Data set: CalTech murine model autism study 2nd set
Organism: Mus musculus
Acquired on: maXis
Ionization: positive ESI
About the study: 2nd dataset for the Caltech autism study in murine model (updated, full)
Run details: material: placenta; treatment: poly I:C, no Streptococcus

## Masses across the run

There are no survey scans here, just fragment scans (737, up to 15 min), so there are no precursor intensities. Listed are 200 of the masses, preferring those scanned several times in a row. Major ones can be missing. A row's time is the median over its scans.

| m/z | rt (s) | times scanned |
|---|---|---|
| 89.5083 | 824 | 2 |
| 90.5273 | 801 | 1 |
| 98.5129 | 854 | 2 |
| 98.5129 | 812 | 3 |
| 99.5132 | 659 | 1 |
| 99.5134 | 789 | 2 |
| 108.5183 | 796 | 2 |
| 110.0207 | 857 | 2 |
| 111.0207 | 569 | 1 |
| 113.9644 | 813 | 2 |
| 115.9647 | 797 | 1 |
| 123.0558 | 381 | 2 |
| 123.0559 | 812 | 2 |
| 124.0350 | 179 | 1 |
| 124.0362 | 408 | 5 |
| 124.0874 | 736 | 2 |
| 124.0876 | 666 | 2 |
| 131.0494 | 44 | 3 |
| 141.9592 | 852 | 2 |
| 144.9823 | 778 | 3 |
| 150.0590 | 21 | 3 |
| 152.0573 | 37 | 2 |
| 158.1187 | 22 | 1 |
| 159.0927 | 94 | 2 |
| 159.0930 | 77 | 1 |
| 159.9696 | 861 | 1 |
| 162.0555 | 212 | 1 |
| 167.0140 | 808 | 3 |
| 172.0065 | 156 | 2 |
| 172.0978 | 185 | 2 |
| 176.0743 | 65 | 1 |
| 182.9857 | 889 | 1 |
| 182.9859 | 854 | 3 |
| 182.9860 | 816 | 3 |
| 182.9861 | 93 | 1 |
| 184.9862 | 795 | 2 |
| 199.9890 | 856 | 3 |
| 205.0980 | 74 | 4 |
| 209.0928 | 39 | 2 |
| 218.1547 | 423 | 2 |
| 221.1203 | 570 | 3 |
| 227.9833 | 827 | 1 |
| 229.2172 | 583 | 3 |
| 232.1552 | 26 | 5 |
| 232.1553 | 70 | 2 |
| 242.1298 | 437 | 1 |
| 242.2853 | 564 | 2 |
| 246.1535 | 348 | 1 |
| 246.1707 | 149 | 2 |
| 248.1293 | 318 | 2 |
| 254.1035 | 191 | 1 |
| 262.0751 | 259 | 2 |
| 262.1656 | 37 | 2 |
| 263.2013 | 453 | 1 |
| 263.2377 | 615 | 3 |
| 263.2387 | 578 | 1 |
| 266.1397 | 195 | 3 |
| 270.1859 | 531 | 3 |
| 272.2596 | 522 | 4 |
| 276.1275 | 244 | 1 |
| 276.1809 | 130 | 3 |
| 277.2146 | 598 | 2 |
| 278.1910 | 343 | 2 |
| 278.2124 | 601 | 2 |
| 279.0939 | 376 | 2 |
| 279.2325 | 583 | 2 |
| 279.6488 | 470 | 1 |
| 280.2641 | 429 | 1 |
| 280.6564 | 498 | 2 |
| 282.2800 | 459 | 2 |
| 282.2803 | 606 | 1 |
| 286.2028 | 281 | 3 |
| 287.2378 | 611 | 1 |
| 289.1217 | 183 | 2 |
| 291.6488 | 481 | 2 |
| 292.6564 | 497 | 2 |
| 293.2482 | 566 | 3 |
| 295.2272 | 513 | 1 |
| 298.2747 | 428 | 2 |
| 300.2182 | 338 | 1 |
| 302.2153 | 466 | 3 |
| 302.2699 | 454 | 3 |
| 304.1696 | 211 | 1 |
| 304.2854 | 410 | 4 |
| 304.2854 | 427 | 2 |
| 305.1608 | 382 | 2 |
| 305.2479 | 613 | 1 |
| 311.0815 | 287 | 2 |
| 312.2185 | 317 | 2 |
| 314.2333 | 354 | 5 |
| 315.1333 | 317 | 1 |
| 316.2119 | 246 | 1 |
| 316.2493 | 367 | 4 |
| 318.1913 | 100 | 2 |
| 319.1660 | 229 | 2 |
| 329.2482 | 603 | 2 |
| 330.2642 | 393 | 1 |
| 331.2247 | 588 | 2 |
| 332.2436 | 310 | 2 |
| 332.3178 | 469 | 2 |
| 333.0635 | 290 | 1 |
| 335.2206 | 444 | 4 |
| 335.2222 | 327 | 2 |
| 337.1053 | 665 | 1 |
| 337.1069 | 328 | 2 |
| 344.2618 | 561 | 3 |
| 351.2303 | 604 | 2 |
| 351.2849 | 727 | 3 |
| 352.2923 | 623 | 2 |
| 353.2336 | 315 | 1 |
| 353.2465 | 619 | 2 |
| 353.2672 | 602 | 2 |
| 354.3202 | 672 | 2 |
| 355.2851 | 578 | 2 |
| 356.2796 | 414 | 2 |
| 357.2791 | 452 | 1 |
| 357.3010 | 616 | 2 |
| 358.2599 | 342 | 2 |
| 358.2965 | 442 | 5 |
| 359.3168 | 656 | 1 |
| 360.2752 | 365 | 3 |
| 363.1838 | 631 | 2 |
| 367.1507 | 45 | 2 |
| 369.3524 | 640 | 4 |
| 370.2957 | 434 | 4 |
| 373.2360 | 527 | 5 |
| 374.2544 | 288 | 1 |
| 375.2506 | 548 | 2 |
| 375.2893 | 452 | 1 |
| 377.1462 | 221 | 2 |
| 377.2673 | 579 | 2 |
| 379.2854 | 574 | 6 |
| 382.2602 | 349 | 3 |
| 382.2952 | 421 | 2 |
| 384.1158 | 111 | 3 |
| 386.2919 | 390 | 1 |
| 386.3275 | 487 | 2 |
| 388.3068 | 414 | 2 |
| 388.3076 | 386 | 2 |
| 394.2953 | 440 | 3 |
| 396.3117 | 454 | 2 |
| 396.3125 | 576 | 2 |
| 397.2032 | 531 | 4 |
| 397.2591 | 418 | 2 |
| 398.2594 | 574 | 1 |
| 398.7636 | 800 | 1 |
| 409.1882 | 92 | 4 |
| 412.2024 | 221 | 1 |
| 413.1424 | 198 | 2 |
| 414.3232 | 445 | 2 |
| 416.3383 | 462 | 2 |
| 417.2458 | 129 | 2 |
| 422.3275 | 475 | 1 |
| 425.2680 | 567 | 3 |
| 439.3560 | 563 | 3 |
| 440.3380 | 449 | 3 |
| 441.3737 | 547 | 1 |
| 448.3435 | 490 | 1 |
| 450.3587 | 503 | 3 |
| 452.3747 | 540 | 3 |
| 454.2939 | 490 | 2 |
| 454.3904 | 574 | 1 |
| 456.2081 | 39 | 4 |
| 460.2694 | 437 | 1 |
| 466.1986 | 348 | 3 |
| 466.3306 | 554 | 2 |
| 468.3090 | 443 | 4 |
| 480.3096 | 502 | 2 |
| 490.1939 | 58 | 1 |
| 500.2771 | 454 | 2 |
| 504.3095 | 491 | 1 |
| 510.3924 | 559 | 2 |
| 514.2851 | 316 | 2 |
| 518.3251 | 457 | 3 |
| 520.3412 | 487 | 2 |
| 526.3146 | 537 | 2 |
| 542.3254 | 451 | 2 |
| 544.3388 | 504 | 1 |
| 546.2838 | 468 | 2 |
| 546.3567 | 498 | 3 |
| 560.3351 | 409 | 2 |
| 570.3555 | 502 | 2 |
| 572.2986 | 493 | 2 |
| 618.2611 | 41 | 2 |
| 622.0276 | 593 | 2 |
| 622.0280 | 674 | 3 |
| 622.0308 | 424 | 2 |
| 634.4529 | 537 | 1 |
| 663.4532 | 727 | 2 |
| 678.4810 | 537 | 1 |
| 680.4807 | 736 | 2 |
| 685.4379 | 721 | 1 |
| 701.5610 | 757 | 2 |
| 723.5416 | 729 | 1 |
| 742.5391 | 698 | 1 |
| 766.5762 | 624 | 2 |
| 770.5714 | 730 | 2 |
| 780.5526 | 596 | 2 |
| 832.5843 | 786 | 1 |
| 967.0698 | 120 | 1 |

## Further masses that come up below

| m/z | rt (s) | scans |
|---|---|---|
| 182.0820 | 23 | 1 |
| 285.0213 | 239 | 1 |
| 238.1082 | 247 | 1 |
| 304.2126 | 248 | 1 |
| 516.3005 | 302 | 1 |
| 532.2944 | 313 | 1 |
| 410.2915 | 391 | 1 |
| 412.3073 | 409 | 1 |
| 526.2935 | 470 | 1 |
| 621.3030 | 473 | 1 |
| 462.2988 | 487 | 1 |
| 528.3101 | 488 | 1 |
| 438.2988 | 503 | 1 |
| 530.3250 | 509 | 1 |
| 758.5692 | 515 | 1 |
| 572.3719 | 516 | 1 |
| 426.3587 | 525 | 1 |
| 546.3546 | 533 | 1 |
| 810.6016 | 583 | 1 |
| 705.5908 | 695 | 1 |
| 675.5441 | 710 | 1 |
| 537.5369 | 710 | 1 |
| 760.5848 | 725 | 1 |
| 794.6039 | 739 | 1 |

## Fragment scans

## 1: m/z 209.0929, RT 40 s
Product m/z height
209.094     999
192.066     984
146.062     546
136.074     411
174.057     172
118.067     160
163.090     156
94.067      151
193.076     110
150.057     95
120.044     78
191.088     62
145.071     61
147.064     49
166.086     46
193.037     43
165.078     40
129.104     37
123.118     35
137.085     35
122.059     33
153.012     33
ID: Kynurenine, Nc1ccccc1C(=O)CC(N)C(=O)O; C10H12N2O3, [M+H]+. No standard was run. Estimated probability 0.90. Likely class: Organooxygen compounds. A better scan would help confirm this.
Possible structures for C10H12N2O3 [M+H]+ (probability):
  Kynurenine, Nc1ccccc1C(=O)CC(N)C(=O)O 0.90
  something else 0.10
Annotated peaks:
  120.044 C7H6NO+
  146.062 C9H8NO+
  192.066 C10H10NO3+
  209.094 C10H13N2O3+ (precursor)

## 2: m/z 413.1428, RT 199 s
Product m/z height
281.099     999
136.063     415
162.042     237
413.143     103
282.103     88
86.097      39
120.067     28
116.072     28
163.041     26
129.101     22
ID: Level 3: C15H20N6O8 | [M+H]+ | N6-Threonylcarbamoyladenosine or isomer | CC(O)C(NC(=O)Nc1ncnc2c1ncn2C1OC(CO)C(O)C1O)C(=O)O.
Annotated peaks:
  120.067 C4H10NO3+
  136.063 C5H6N5+
  162.042 C6H4N5O+
  281.099 C9H17N2O8+
  413.143 C15H21N6O8+ (precursor)

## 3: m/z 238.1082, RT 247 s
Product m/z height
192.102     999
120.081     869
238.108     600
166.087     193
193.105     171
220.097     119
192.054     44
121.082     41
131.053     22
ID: Tentatively N-lactoyl-phenylalanine, CC(O)C(=O)NC(Cc1ccccc1)C(=O)O (C12H15NO4, [M+H]+). Estimated probability 0.61.
Possible structures for C12H15NO4 [M+H]+ (probability):
  N-lactoyl-phenylalanine, CC(O)C(=O)NC(Cc1ccccc1)C(=O)O 0.61
  3-hydroxypropionyl phenylalanine, O=C(CCO)NC(Cc1ccccc1)C(=O)O 0.07
  something else 0.32
Annotated peaks:
  120.081 C8H10N+
  166.087 C9H12NO2+
  192.102 C11H14NO2+
  238.108 C12H16NO4+ (precursor)

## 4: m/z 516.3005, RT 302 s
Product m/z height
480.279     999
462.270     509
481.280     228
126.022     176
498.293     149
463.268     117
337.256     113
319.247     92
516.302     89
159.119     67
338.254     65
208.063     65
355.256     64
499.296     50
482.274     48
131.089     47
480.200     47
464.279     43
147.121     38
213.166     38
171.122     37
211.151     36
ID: taurohyocholic acid, CC(CCC(=O)NCCS(=O)(=O)O)C1CCC2C3C(O)C(O)C4CC(O)CCC4(C)C3CCC12C or a close isomer (C26H45NO7S, [M+H]+). Estimated probability 0.93. Likely class: Steroids and steroid derivatives.
Possible structures for C26H45NO7S [M+H]+ (probability):
  taurohyocholic acid, CC(CCC(=O)NCCS(=O)(=O)O)C1CCC2C3C(O)C(O)C4CC(O)CCC4(C)C3CCC12C 0.27
  CC(CCC(=O)NCCS(=O)(=O)O)C1CCC2C3CC(O)C4CC(O)CCC4(C)C3CC(O)C12C 0.07
  CC(CCC(=O)NCCS(=O)(=O)O)C1CCC2C3(O)CCC4CC(O)CCC4(C)C3CC(O)C12C 0.05
  something else 0.61
Annotated peaks:
  126.022 C2H8NO3S+
  131.089 C7H15S+
  319.247 C21H35S+
  338.254 C20H36NOS+
  462.270 C26H40NO4S+
  480.279 C26H42NO5S+
  516.302 C26H46NO7S+ (precursor)

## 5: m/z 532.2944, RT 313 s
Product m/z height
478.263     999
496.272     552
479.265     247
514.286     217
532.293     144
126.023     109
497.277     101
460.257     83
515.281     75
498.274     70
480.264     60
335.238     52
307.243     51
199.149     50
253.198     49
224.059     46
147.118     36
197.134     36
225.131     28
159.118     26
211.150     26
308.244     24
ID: [M+H]+ of C26H45NO8S; a weak lead is CC(CC(O)C(=O)NCCS(=O)(=O)O)C1CCC2C3C(O)CC4CC(O)CCC4(C)C3CC(O)C12C or something close to it. Estimated probability 0.51. Likely class: Steroids and steroid derivatives.
Possible structures for C26H45NO8S [M+H]+ (probability):
  CC(CC(O)C(=O)NCCS(=O)(=O)O)C1CCC2C3C(O)CC4CC(O)CCC4(C)C3CC(O)C12C 0.20
  CC(CC(O)C(=O)NCCS(=O)(=O)O)C1CC(O)C2C3C(O)CC4CC(O)CCC4(C)C3CCC12C 0.03
  something else 0.77
Annotated peaks:
  126.023 C2H8NO3S+
  199.149 C15H19+
  224.059 C7H14NO5S+
  307.243 C23H31+
  335.238 C24H31O+
  478.263 C26H40NO5S+
  480.264 C22H42NO8S+
  514.286 C26H44NO7S+
  532.293 C26H46NO8S+ (precursor)

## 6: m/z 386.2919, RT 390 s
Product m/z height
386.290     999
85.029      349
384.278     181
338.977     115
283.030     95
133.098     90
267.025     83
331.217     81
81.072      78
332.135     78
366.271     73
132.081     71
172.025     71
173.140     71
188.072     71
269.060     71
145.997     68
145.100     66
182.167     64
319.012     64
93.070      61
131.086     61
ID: Level 3: CAR 14:1;O | C21H39NO5 | [M+H]+.
Annotated peaks:
  85.029 C4H5O2+
  93.070 C7H9+
  131.086 C10H11+
  132.081 C9H10N+
  386.290 C21H40NO5+ (precursor)

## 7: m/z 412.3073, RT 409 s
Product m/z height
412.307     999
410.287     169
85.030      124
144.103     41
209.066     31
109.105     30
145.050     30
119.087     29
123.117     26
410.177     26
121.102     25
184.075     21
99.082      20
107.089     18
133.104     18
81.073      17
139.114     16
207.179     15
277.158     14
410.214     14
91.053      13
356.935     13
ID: Level 3: CAR 16:2;O | C23H41NO5 | [M+H]+.
Annotated peaks:
  85.030 C4H5O2+
  119.087 C9H11+
  121.102 C9H13+
  123.117 C9H15+
  144.103 C7H14NO2+
  145.050 C6H9O4+
  412.307 C23H42NO5+ (precursor)

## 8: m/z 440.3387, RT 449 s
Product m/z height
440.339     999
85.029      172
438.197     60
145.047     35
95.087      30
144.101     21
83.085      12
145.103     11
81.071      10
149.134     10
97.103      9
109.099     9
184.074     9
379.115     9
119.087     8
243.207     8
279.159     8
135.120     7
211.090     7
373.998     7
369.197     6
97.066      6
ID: Lipid: CAR 18:2;O (C25H45NO5, [M+H]+).
Annotated peaks:
  83.085 C6H11+
  85.029 C4H5O2+
  145.103 C11H13+
  440.339 C25H46NO5+ (precursor)

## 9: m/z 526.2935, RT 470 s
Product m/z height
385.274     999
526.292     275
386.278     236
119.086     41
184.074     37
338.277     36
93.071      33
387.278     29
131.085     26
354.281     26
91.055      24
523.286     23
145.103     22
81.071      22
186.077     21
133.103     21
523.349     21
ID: [M+H]+ of LPE 22:6, C27H44NO7P (rule-based lipid annotation).
Annotated peaks:
  119.086 C9H11+
  526.292 C27H45NO7P+ (precursor)

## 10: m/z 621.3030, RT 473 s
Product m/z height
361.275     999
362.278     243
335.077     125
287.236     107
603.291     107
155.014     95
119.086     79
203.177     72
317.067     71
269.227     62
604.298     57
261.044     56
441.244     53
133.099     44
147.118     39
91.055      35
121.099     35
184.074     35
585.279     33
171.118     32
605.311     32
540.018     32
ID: Likely the lipid LPI 20:4 (C29H49O12P, [M+H]+). Estimated probability 0.86.
Annotated peaks:
  119.086 C9H11+
  317.067 C16H13O7+
  335.077 C16H15O8+
  361.275 C23H37O3+

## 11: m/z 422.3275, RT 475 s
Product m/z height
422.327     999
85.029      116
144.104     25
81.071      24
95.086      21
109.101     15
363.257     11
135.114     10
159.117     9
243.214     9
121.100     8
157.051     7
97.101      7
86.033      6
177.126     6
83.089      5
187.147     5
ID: Fragments are those of a acylcarnitine. Mass fits CAR 18:3, C25H43NO4, as [M+H]+.
Annotated peaks:
  81.071 C6H9+
  85.029 C4H5O2+
  95.086 C7H11+
  97.101 C7H13+
  422.327 C25H44NO4+ (precursor)

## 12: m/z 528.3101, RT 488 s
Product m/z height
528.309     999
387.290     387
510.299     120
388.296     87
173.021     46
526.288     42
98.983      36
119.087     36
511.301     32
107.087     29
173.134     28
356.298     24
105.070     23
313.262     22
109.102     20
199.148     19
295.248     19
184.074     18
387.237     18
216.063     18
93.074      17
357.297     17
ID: Level 3: LPE 22:5 | C27H46NO7P | [M+H]+.
Annotated peaks:
  105.070 C8H9+
  107.087 C8H11+
  109.102 C8H13+
  119.087 C9H11+
  173.021 C3H10O6P+
  173.134 C13H17+
  199.148 C15H19+
  387.290 C25H39O3+
  510.299 C27H45NO6P+
  528.309 C27H47NO7P+ (precursor)

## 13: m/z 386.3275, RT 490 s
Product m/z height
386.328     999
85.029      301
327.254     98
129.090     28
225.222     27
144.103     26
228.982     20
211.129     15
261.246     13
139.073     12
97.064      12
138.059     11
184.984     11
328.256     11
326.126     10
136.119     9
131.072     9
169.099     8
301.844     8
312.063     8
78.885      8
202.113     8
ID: Lipid: CAR 15:0 (C22H43NO4, [M+H]+). The spectrum gives chain length, not branching or attachment site.
Annotated peaks:
  85.029 C4H5O2+
  144.103 C7H14NO2+
  225.222 C15H29O+
  327.254 C19H35O4+
  386.328 C22H44NO4+ (precursor)

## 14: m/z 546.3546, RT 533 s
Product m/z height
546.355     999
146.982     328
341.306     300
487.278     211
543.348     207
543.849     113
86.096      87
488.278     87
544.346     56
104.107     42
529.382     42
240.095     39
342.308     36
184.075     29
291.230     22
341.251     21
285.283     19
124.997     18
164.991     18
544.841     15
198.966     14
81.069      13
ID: Likely the lipid LPC 18:0 (C26H54NO7P, [M+Na]+). Estimated probability 0.79.
Annotated peaks:
  86.096 C5H12N+
  104.107 C5H14NO+
  146.982 C2H5NaO4P+
  291.230 C17H32NaO2+
  341.306 C21H41O3+
  488.278 C22H44NNaO7P+
  546.355 C26H54NNaO7P+ (precursor)

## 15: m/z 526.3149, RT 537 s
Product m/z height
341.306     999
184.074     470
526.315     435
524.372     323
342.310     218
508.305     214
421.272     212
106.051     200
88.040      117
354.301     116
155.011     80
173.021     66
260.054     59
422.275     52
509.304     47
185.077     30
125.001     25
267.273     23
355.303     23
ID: [M+H]+ of LPS 18:0, C24H48NO9P. Estimated probability 0.92.
Annotated peaks:
  88.040 C3H6NO2+
  106.051 C3H8NO3+
  155.011 C3H8O5P+
  173.021 C3H10O6P+
  184.074 C5H15NO4P+
  260.054 C6H15NO8P+
  341.306 C21H41O3+
  354.301 C21H40NO3+
  421.272 C21H42O6P+
  508.305 C24H47NO8P+
  526.315 C24H49NO9P+ (precursor)

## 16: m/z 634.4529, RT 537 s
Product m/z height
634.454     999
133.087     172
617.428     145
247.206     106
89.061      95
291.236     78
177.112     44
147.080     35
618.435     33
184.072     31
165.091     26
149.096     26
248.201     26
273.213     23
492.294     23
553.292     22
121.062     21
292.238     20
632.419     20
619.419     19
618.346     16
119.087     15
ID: Tentatively Nonoxynol-9, CCCCCCCCCc1ccc(OCCOCCOCCOCCOCCOCCOCCOCCOCCO)cc1 (C33H60O10, [M+NH4]+). Estimated probability 0.50. Likely class: Phenol ethers.
Possible structures for C33H60O10 [M+NH4]+ (probability):
  Nonoxynol-9, CCCCCCCCCc1ccc(OCCOCCOCCOCCOCCOCCOCCOCCOCCO)cc1 0.50
  CCC(C)CCC(CC)c1ccc(OCCOCCOCCOCCOCCOCCOCCOCCOCCO)cc1 0.07
  CCC(C)CC(C)(CC)c1ccc(OCCOCCOCCOCCOCCOCCOCCOCCOCCO)cc1 0.06
  CCCCCCC(C)(C)c1ccc(OCCOCCOCCOCCOCCOCCOCCOCCOCCO)cc1 0.05
  something else 0.32
Annotated peaks:
  89.061 C4H9O2+
  133.087 C6H13O3+
  149.096 C10H13O+
  165.091 C10H13O2+
  248.201 C16H26NO+
  617.428 C33H61O10+
  634.454 C33H64NO10+ (precursor)

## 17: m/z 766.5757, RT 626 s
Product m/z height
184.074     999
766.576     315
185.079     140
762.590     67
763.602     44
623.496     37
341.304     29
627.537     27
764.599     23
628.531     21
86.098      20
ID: ether phosphatidylcholine; PC O-36:5; C44H80NO7P; [M+H]+.
Annotated peaks:
  184.074 C5H15NO4P+
  766.576 C44H81NO7P+ (precursor)

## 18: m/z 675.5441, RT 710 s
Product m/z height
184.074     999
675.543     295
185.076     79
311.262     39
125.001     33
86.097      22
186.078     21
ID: SM 32:1;O2, C37H75N2O6P, [M+H]+; sphingomyelin by its class-specific fragments.
Annotated peaks:
  184.074 C5H15NO4P+
  675.543 C37H76N2O6P+ (precursor)

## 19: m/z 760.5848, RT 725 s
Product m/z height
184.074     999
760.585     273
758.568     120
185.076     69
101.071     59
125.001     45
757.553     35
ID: Fragments are those of a phosphatidylcholine. Mass fits PC 34:1, C42H82NO8P, as [M+H]+.
Annotated peaks:
  125.001 C2H6O4P+
  184.074 C5H15NO4P+
  760.585 C42H83NO8P+ (precursor)

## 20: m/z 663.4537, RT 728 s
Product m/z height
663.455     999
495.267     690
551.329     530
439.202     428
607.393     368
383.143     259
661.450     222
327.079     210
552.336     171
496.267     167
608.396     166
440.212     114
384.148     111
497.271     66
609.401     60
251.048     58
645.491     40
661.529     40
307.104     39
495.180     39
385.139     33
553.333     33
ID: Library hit: Tris(2,4-di-tert-butylphenyl)phosphate; C42H63O4P; [M+H]+; CC(C)(C)c1ccc(OP(=O)(Oc2ccc(C(C)(C)C)cc2C(C)(C)C)Oc2ccc(C(C)(C)C)cc2C(C)(C)C)c(C(C)(C)C)c1. Belongs to Organic acids and derivatives / Organic phosphoric acids and derivatives.
Annotated peaks:
  327.079 C18H16O4P+
  383.143 C22H24O4P+
  440.212 C26H33O4P+•
  495.267 C30H40O4P+
  551.329 C34H48O4P+
  607.393 C38H56O4P+
  663.455 C42H64O4P+ (precursor)

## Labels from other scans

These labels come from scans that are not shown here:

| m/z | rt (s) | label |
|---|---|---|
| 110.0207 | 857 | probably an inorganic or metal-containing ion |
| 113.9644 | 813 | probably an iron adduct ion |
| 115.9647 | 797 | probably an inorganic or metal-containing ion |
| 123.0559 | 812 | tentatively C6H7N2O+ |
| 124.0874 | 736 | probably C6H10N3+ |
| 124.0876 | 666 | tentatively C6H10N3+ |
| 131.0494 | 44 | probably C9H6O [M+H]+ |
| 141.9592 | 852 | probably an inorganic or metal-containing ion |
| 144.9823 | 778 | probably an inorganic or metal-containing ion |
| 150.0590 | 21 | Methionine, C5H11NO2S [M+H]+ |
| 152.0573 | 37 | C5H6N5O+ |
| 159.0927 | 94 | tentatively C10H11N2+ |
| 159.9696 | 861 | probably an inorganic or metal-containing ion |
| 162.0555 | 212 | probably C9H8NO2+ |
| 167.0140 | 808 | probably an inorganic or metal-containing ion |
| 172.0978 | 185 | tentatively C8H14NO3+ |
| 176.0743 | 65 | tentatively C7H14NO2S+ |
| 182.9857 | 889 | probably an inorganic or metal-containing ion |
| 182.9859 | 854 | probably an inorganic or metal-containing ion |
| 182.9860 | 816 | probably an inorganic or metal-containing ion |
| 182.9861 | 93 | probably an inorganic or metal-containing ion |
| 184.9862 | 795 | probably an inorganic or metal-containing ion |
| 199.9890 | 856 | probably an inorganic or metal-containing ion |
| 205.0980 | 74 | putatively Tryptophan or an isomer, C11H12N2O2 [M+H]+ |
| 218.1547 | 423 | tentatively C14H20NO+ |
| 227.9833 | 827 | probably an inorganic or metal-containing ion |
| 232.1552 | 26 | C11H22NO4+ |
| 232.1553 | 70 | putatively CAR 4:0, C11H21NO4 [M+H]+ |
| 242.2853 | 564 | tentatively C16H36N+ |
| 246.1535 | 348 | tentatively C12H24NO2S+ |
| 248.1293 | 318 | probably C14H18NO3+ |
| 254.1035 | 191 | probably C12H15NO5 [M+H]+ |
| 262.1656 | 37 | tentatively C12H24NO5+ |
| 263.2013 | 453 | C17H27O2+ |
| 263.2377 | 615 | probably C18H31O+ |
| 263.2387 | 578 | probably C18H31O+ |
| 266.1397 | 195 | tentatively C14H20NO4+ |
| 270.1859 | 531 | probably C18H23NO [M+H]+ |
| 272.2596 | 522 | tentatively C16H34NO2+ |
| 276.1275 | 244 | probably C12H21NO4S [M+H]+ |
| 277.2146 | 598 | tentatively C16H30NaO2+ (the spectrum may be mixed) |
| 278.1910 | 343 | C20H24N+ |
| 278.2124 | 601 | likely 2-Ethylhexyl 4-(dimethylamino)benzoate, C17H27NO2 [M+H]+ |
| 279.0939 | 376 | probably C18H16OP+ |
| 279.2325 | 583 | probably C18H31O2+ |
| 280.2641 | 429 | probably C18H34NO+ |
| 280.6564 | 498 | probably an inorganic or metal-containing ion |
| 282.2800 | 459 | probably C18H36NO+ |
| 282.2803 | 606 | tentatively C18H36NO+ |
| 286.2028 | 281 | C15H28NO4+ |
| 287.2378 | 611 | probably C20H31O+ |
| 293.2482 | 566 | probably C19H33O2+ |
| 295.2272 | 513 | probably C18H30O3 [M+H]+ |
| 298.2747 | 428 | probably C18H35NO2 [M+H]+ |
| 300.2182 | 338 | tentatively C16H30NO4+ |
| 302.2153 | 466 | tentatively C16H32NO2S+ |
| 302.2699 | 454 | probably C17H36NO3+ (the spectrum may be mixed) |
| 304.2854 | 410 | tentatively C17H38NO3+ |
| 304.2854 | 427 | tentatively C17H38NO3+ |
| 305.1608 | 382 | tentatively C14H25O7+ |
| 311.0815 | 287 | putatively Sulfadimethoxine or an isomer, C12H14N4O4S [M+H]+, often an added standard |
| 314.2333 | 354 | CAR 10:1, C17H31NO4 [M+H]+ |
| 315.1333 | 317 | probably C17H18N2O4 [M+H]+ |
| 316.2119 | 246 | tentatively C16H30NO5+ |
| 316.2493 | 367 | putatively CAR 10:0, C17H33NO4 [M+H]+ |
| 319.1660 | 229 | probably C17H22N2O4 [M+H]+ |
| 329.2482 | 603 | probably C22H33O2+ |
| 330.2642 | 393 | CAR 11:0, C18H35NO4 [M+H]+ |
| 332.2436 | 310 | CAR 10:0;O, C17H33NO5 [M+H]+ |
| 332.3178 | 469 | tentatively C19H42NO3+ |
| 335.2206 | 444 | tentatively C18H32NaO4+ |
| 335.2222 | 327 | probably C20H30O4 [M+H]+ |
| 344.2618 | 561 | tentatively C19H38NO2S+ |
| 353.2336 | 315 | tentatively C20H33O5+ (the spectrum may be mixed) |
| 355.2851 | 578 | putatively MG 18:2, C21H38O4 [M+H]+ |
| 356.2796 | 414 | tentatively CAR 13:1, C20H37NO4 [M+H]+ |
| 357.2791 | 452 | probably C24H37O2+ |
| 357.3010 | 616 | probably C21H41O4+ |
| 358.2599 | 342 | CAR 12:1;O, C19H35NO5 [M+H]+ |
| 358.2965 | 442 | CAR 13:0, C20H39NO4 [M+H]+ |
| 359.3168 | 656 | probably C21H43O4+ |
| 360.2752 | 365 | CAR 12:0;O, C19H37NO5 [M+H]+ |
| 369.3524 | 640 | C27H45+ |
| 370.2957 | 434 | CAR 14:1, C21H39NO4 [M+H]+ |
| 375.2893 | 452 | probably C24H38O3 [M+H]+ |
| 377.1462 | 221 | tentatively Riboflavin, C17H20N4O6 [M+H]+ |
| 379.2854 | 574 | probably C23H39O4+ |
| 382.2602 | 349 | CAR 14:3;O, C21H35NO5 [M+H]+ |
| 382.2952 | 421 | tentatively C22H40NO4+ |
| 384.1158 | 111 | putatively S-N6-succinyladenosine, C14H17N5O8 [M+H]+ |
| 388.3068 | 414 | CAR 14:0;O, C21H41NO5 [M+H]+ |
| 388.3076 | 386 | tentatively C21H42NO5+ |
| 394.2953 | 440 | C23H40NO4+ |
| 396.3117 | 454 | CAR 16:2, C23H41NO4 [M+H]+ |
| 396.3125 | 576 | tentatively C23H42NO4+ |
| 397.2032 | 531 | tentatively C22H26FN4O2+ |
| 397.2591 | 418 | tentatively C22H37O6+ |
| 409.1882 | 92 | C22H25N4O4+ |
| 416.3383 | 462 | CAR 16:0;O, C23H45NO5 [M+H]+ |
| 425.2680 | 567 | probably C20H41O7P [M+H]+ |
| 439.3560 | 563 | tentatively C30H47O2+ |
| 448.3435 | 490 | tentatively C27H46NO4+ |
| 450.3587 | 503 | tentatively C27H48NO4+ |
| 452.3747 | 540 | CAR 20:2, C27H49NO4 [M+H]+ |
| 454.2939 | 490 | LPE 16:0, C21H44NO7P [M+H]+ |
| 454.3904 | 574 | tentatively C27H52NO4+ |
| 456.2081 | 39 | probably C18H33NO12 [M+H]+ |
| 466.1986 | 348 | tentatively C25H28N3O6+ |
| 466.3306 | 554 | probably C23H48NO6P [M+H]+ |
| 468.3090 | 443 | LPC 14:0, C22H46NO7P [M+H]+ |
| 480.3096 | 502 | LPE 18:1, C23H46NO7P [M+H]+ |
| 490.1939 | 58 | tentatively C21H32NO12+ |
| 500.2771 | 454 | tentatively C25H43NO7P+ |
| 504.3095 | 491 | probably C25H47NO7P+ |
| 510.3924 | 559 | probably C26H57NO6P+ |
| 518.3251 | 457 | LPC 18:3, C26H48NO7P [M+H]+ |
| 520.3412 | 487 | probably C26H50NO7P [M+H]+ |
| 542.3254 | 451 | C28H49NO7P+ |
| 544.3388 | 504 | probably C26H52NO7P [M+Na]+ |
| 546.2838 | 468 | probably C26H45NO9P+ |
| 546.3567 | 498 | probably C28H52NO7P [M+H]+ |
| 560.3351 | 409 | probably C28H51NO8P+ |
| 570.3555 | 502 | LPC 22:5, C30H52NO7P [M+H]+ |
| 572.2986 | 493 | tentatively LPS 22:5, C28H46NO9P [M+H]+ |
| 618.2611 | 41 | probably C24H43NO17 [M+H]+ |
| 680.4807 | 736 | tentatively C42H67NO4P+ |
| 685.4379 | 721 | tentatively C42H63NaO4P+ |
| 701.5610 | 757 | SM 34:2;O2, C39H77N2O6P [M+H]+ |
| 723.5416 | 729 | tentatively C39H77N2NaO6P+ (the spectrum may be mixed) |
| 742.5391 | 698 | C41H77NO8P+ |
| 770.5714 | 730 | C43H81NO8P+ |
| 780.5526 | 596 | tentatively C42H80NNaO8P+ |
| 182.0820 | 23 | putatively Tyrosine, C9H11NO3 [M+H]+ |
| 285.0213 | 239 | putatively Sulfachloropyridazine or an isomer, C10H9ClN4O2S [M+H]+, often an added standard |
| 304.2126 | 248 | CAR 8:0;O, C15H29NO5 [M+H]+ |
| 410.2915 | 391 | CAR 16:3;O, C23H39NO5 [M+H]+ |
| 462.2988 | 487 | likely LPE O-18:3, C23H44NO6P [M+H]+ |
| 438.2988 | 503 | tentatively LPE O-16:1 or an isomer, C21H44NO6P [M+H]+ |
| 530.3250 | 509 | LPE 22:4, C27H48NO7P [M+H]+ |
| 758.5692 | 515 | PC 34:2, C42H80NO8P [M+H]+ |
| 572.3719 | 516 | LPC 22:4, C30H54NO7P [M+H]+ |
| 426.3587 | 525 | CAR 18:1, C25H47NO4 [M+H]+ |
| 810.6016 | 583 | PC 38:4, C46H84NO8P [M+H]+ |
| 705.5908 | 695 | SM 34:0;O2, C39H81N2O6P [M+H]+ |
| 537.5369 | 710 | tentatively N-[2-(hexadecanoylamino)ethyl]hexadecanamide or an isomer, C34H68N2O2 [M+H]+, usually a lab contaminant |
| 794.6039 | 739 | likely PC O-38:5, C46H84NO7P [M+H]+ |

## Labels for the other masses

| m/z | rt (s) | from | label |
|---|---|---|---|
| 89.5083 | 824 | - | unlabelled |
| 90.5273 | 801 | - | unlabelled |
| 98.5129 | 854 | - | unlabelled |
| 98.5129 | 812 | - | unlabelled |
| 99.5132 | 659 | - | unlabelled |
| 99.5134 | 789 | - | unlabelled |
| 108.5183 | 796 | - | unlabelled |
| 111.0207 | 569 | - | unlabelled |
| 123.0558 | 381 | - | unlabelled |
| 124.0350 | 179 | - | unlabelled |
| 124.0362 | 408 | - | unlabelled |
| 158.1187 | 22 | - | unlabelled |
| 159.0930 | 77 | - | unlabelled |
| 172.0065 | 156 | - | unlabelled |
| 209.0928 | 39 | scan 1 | likely Kynurenine, C10H12N2O3 [M+H]+ |
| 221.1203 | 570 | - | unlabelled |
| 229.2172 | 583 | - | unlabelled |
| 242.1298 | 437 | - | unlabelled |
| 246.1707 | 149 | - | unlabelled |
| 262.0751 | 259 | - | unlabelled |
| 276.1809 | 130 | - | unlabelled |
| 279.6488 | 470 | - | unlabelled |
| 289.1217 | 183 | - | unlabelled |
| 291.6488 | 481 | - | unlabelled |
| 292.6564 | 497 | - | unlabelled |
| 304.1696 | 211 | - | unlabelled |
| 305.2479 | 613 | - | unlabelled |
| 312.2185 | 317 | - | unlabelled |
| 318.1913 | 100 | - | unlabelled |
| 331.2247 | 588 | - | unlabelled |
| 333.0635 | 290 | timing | probably [M+Na]+ of the molecule that gives 311.0815 (putatively Sulfadimethoxine or an isomer), often an added standard |
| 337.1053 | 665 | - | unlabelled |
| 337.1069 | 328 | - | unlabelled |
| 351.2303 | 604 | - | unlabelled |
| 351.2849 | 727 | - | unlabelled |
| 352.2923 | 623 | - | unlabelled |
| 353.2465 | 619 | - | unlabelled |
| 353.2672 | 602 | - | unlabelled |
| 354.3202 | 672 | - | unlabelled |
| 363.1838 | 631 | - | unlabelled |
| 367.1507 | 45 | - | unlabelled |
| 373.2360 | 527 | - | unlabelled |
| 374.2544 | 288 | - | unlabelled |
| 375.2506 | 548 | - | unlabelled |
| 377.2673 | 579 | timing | probably [M+Na]+ of the molecule that gives 355.2851 (putatively MG 18:2) |
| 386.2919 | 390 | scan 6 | CAR 14:1;O, C21H39NO5 [M+H]+ |
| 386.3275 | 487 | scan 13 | CAR 15:0, C22H43NO4 [M+H]+ |
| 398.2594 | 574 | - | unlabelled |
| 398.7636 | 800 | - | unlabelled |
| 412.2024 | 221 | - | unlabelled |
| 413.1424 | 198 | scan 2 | tentatively N6-Threonylcarbamoyladenosine or an isomer, C15H20N6O8 [M+H]+ |
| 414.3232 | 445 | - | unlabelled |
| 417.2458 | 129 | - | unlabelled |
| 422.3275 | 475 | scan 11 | CAR 18:3, C25H43NO4 [M+H]+ |
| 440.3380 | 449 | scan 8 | CAR 18:2;O, C25H45NO5 [M+H]+ |
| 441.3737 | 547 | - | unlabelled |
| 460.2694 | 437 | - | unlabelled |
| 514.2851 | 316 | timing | probably [M+H-H2O]+ of the molecule that gives 532.2944 (C26H45NO8S) |
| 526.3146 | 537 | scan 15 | LPS 18:0, C24H48NO9P [M+H]+ |
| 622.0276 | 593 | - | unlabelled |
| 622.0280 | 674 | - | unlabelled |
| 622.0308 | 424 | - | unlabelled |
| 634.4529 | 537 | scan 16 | tentatively Nonoxynol-9, C33H60O10 [M+NH4]+, usually a lab contaminant |
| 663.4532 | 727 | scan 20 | putatively Tris(2,4-di-tert-butylphenyl)phosphate, C42H63O4P [M+H]+, usually a lab contaminant |
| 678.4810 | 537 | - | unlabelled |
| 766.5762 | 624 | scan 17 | PC O-36:5, C44H80NO7P [M+H]+ |
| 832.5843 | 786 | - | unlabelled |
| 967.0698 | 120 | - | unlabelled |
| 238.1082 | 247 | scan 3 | tentatively N-lactoyl-phenylalanine, C12H15NO4 [M+H]+ |
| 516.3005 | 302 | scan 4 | taurohyocholic acid or an isomer, C26H45NO7S [M+H]+ |
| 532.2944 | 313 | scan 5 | tentatively CC(CC(O)C(=O)NCCS(=O)(=O)O)C1CCC2C3C(O)CC4CC(O)CCC4(C)C3CC(O)C12C or an isomer, C26H45NO8S [M+H]+ |
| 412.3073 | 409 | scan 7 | CAR 16:2;O, C23H41NO5 [M+H]+ |
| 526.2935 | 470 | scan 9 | LPE 22:6, C27H44NO7P [M+H]+ |
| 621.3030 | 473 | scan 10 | likely LPI 20:4, C29H49O12P [M+H]+ |
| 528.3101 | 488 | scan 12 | LPE 22:5, C27H46NO7P [M+H]+ |
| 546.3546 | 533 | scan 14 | likely LPC 18:0, C26H54NO7P [M+Na]+ |
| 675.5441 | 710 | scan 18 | SM 32:1;O2, C37H75N2O6P [M+H]+ |
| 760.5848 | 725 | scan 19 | PC 34:1, C42H82NO8P [M+H]+ |

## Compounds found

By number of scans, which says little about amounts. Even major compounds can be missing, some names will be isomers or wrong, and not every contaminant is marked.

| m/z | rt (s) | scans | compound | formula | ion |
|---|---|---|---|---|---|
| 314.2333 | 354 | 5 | CAR 10:1 | C17H31NO4 | [M+H]+ |
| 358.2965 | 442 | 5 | CAR 13:0 | C20H39NO4 | [M+H]+ |
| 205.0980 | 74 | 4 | putatively Tryptophan or an isomer | C11H12N2O2 | [M+H]+ |
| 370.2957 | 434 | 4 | CAR 14:1 | C21H39NO4 | [M+H]+ |
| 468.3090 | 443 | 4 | LPC 14:0 | C22H46NO7P | [M+H]+ |
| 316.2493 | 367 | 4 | putatively CAR 10:0 | C17H33NO4 | [M+H]+ |
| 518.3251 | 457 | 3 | LPC 18:3 | C26H48NO7P | [M+H]+ |
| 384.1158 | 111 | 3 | putatively S-N6-succinyladenosine | C14H17N5O8 | [M+H]+ |
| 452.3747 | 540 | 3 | CAR 20:2 | C27H49NO4 | [M+H]+ |
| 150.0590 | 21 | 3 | Methionine | C5H11NO2S | [M+H]+ |
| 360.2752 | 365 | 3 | CAR 12:0;O | C19H37NO5 | [M+H]+ |
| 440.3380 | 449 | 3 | CAR 18:2;O | C25H45NO5 | [M+H]+ |
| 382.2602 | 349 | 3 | CAR 14:3;O | C21H35NO5 | [M+H]+ |
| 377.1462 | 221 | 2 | tentatively Riboflavin | C17H20N4O6 | [M+H]+ |
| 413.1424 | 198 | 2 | tentatively N6-Threonylcarbamoyladenosine or an isomer | C15H20N6O8 | [M+H]+ |
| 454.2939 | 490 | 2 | LPE 16:0 | C21H44NO7P | [M+H]+ |
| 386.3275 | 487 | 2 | CAR 15:0 | C22H43NO4 | [M+H]+ |
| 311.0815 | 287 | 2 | putatively Sulfadimethoxine or an isomer, often an added standard | C12H14N4O4S | [M+H]+ |
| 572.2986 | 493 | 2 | tentatively LPS 22:5 | C28H46NO9P | [M+H]+ |
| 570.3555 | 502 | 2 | LPC 22:5 | C30H52NO7P | [M+H]+ |
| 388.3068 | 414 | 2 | CAR 14:0;O | C21H41NO5 | [M+H]+ |
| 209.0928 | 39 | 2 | likely Kynurenine | C10H12N2O3 | [M+H]+ |
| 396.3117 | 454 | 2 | CAR 16:2 | C23H41NO4 | [M+H]+ |
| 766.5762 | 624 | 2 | PC O-36:5 | C44H80NO7P | [M+H]+ |
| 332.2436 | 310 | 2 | CAR 10:0;O | C17H33NO5 | [M+H]+ |
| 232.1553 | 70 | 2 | putatively CAR 4:0 | C11H21NO4 | [M+H]+ |
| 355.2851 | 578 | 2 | putatively MG 18:2 | C21H38O4 | [M+H]+ |
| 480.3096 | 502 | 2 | LPE 18:1 | C23H46NO7P | [M+H]+ |
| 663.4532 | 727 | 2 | putatively Tris(2,4-di-tert-butylphenyl)phosphate, usually a lab contaminant | C42H63O4P | [M+H]+ |
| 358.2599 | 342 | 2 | CAR 12:1;O | C19H35NO5 | [M+H]+ |
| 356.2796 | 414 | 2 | tentatively CAR 13:1 | C20H37NO4 | [M+H]+ |
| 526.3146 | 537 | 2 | LPS 18:0 | C24H48NO9P | [M+H]+ |
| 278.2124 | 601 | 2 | likely 2-Ethylhexyl 4-(dimethylamino)benzoate | C17H27NO2 | [M+H]+ |
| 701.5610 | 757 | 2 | SM 34:2;O2 | C39H77N2O6P | [M+H]+ |
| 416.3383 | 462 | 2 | CAR 16:0;O | C23H45NO5 | [M+H]+ |
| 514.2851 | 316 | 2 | tentatively CC(CC(O)C(=O)NCCS(=O)(=O)O)C1CCC2C3C(O)CC4CC(O)CCC4(C)C3CC(O)C12C or an isomer | C26H45NO8S | probably [M+H-H2O]+ |
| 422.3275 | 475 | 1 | CAR 18:3 | C25H43NO4 | [M+H]+ |
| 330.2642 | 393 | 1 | CAR 11:0 | C18H35NO4 | [M+H]+ |
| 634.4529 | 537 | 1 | tentatively Nonoxynol-9, usually a lab contaminant | C33H60O10 | [M+NH4]+ |
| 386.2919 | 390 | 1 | CAR 14:1;O | C21H39NO5 | [M+H]+ |
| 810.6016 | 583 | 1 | PC 38:4 | C46H84NO8P | [M+H]+ |
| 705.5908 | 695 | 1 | SM 34:0;O2 | C39H81N2O6P | [M+H]+ |
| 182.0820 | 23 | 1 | putatively Tyrosine | C9H11NO3 | [M+H]+ |
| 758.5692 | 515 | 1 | PC 34:2 | C42H80NO8P | [M+H]+ |
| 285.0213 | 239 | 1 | putatively Sulfachloropyridazine or an isomer, often an added standard | C10H9ClN4O2S | [M+H]+ |
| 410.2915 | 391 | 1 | CAR 16:3;O | C23H39NO5 | [M+H]+ |
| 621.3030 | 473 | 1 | likely LPI 20:4 | C29H49O12P | [M+H]+ |
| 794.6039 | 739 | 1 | likely PC O-38:5 | C46H84NO7P | [M+H]+ |
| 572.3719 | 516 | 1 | LPC 22:4 | C30H54NO7P | [M+H]+ |
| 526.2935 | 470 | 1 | LPE 22:6 | C27H44NO7P | [M+H]+ |
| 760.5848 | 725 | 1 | PC 34:1 | C42H82NO8P | [M+H]+ |
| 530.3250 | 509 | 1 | LPE 22:4 | C27H48NO7P | [M+H]+ |
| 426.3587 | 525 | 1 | CAR 18:1 | C25H47NO4 | [M+H]+ |
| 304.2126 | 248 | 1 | CAR 8:0;O | C15H29NO5 | [M+H]+ |
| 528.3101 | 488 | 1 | LPE 22:5 | C27H46NO7P | [M+H]+ |
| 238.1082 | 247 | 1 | tentatively N-lactoyl-phenylalanine | C12H15NO4 | [M+H]+ |
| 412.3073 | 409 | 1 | CAR 16:2;O | C23H41NO5 | [M+H]+ |
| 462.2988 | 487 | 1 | likely LPE O-18:3 | C23H44NO6P | [M+H]+ |
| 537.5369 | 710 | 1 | tentatively N-[2-(hexadecanoylamino)ethyl]hexadecanamide or an isomer, usually a lab contaminant | C34H68N2O2 | [M+H]+ |
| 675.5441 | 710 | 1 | SM 32:1;O2 | C37H75N2O6P | [M+H]+ |
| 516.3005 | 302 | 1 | taurohyocholic acid or an isomer | C26H45NO7S | [M+H]+ |
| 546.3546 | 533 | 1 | likely LPC 18:0 | C26H54NO7P | [M+Na]+ |
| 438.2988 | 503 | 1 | tentatively LPE O-16:1 or an isomer | C21H44NO6P | [M+H]+ |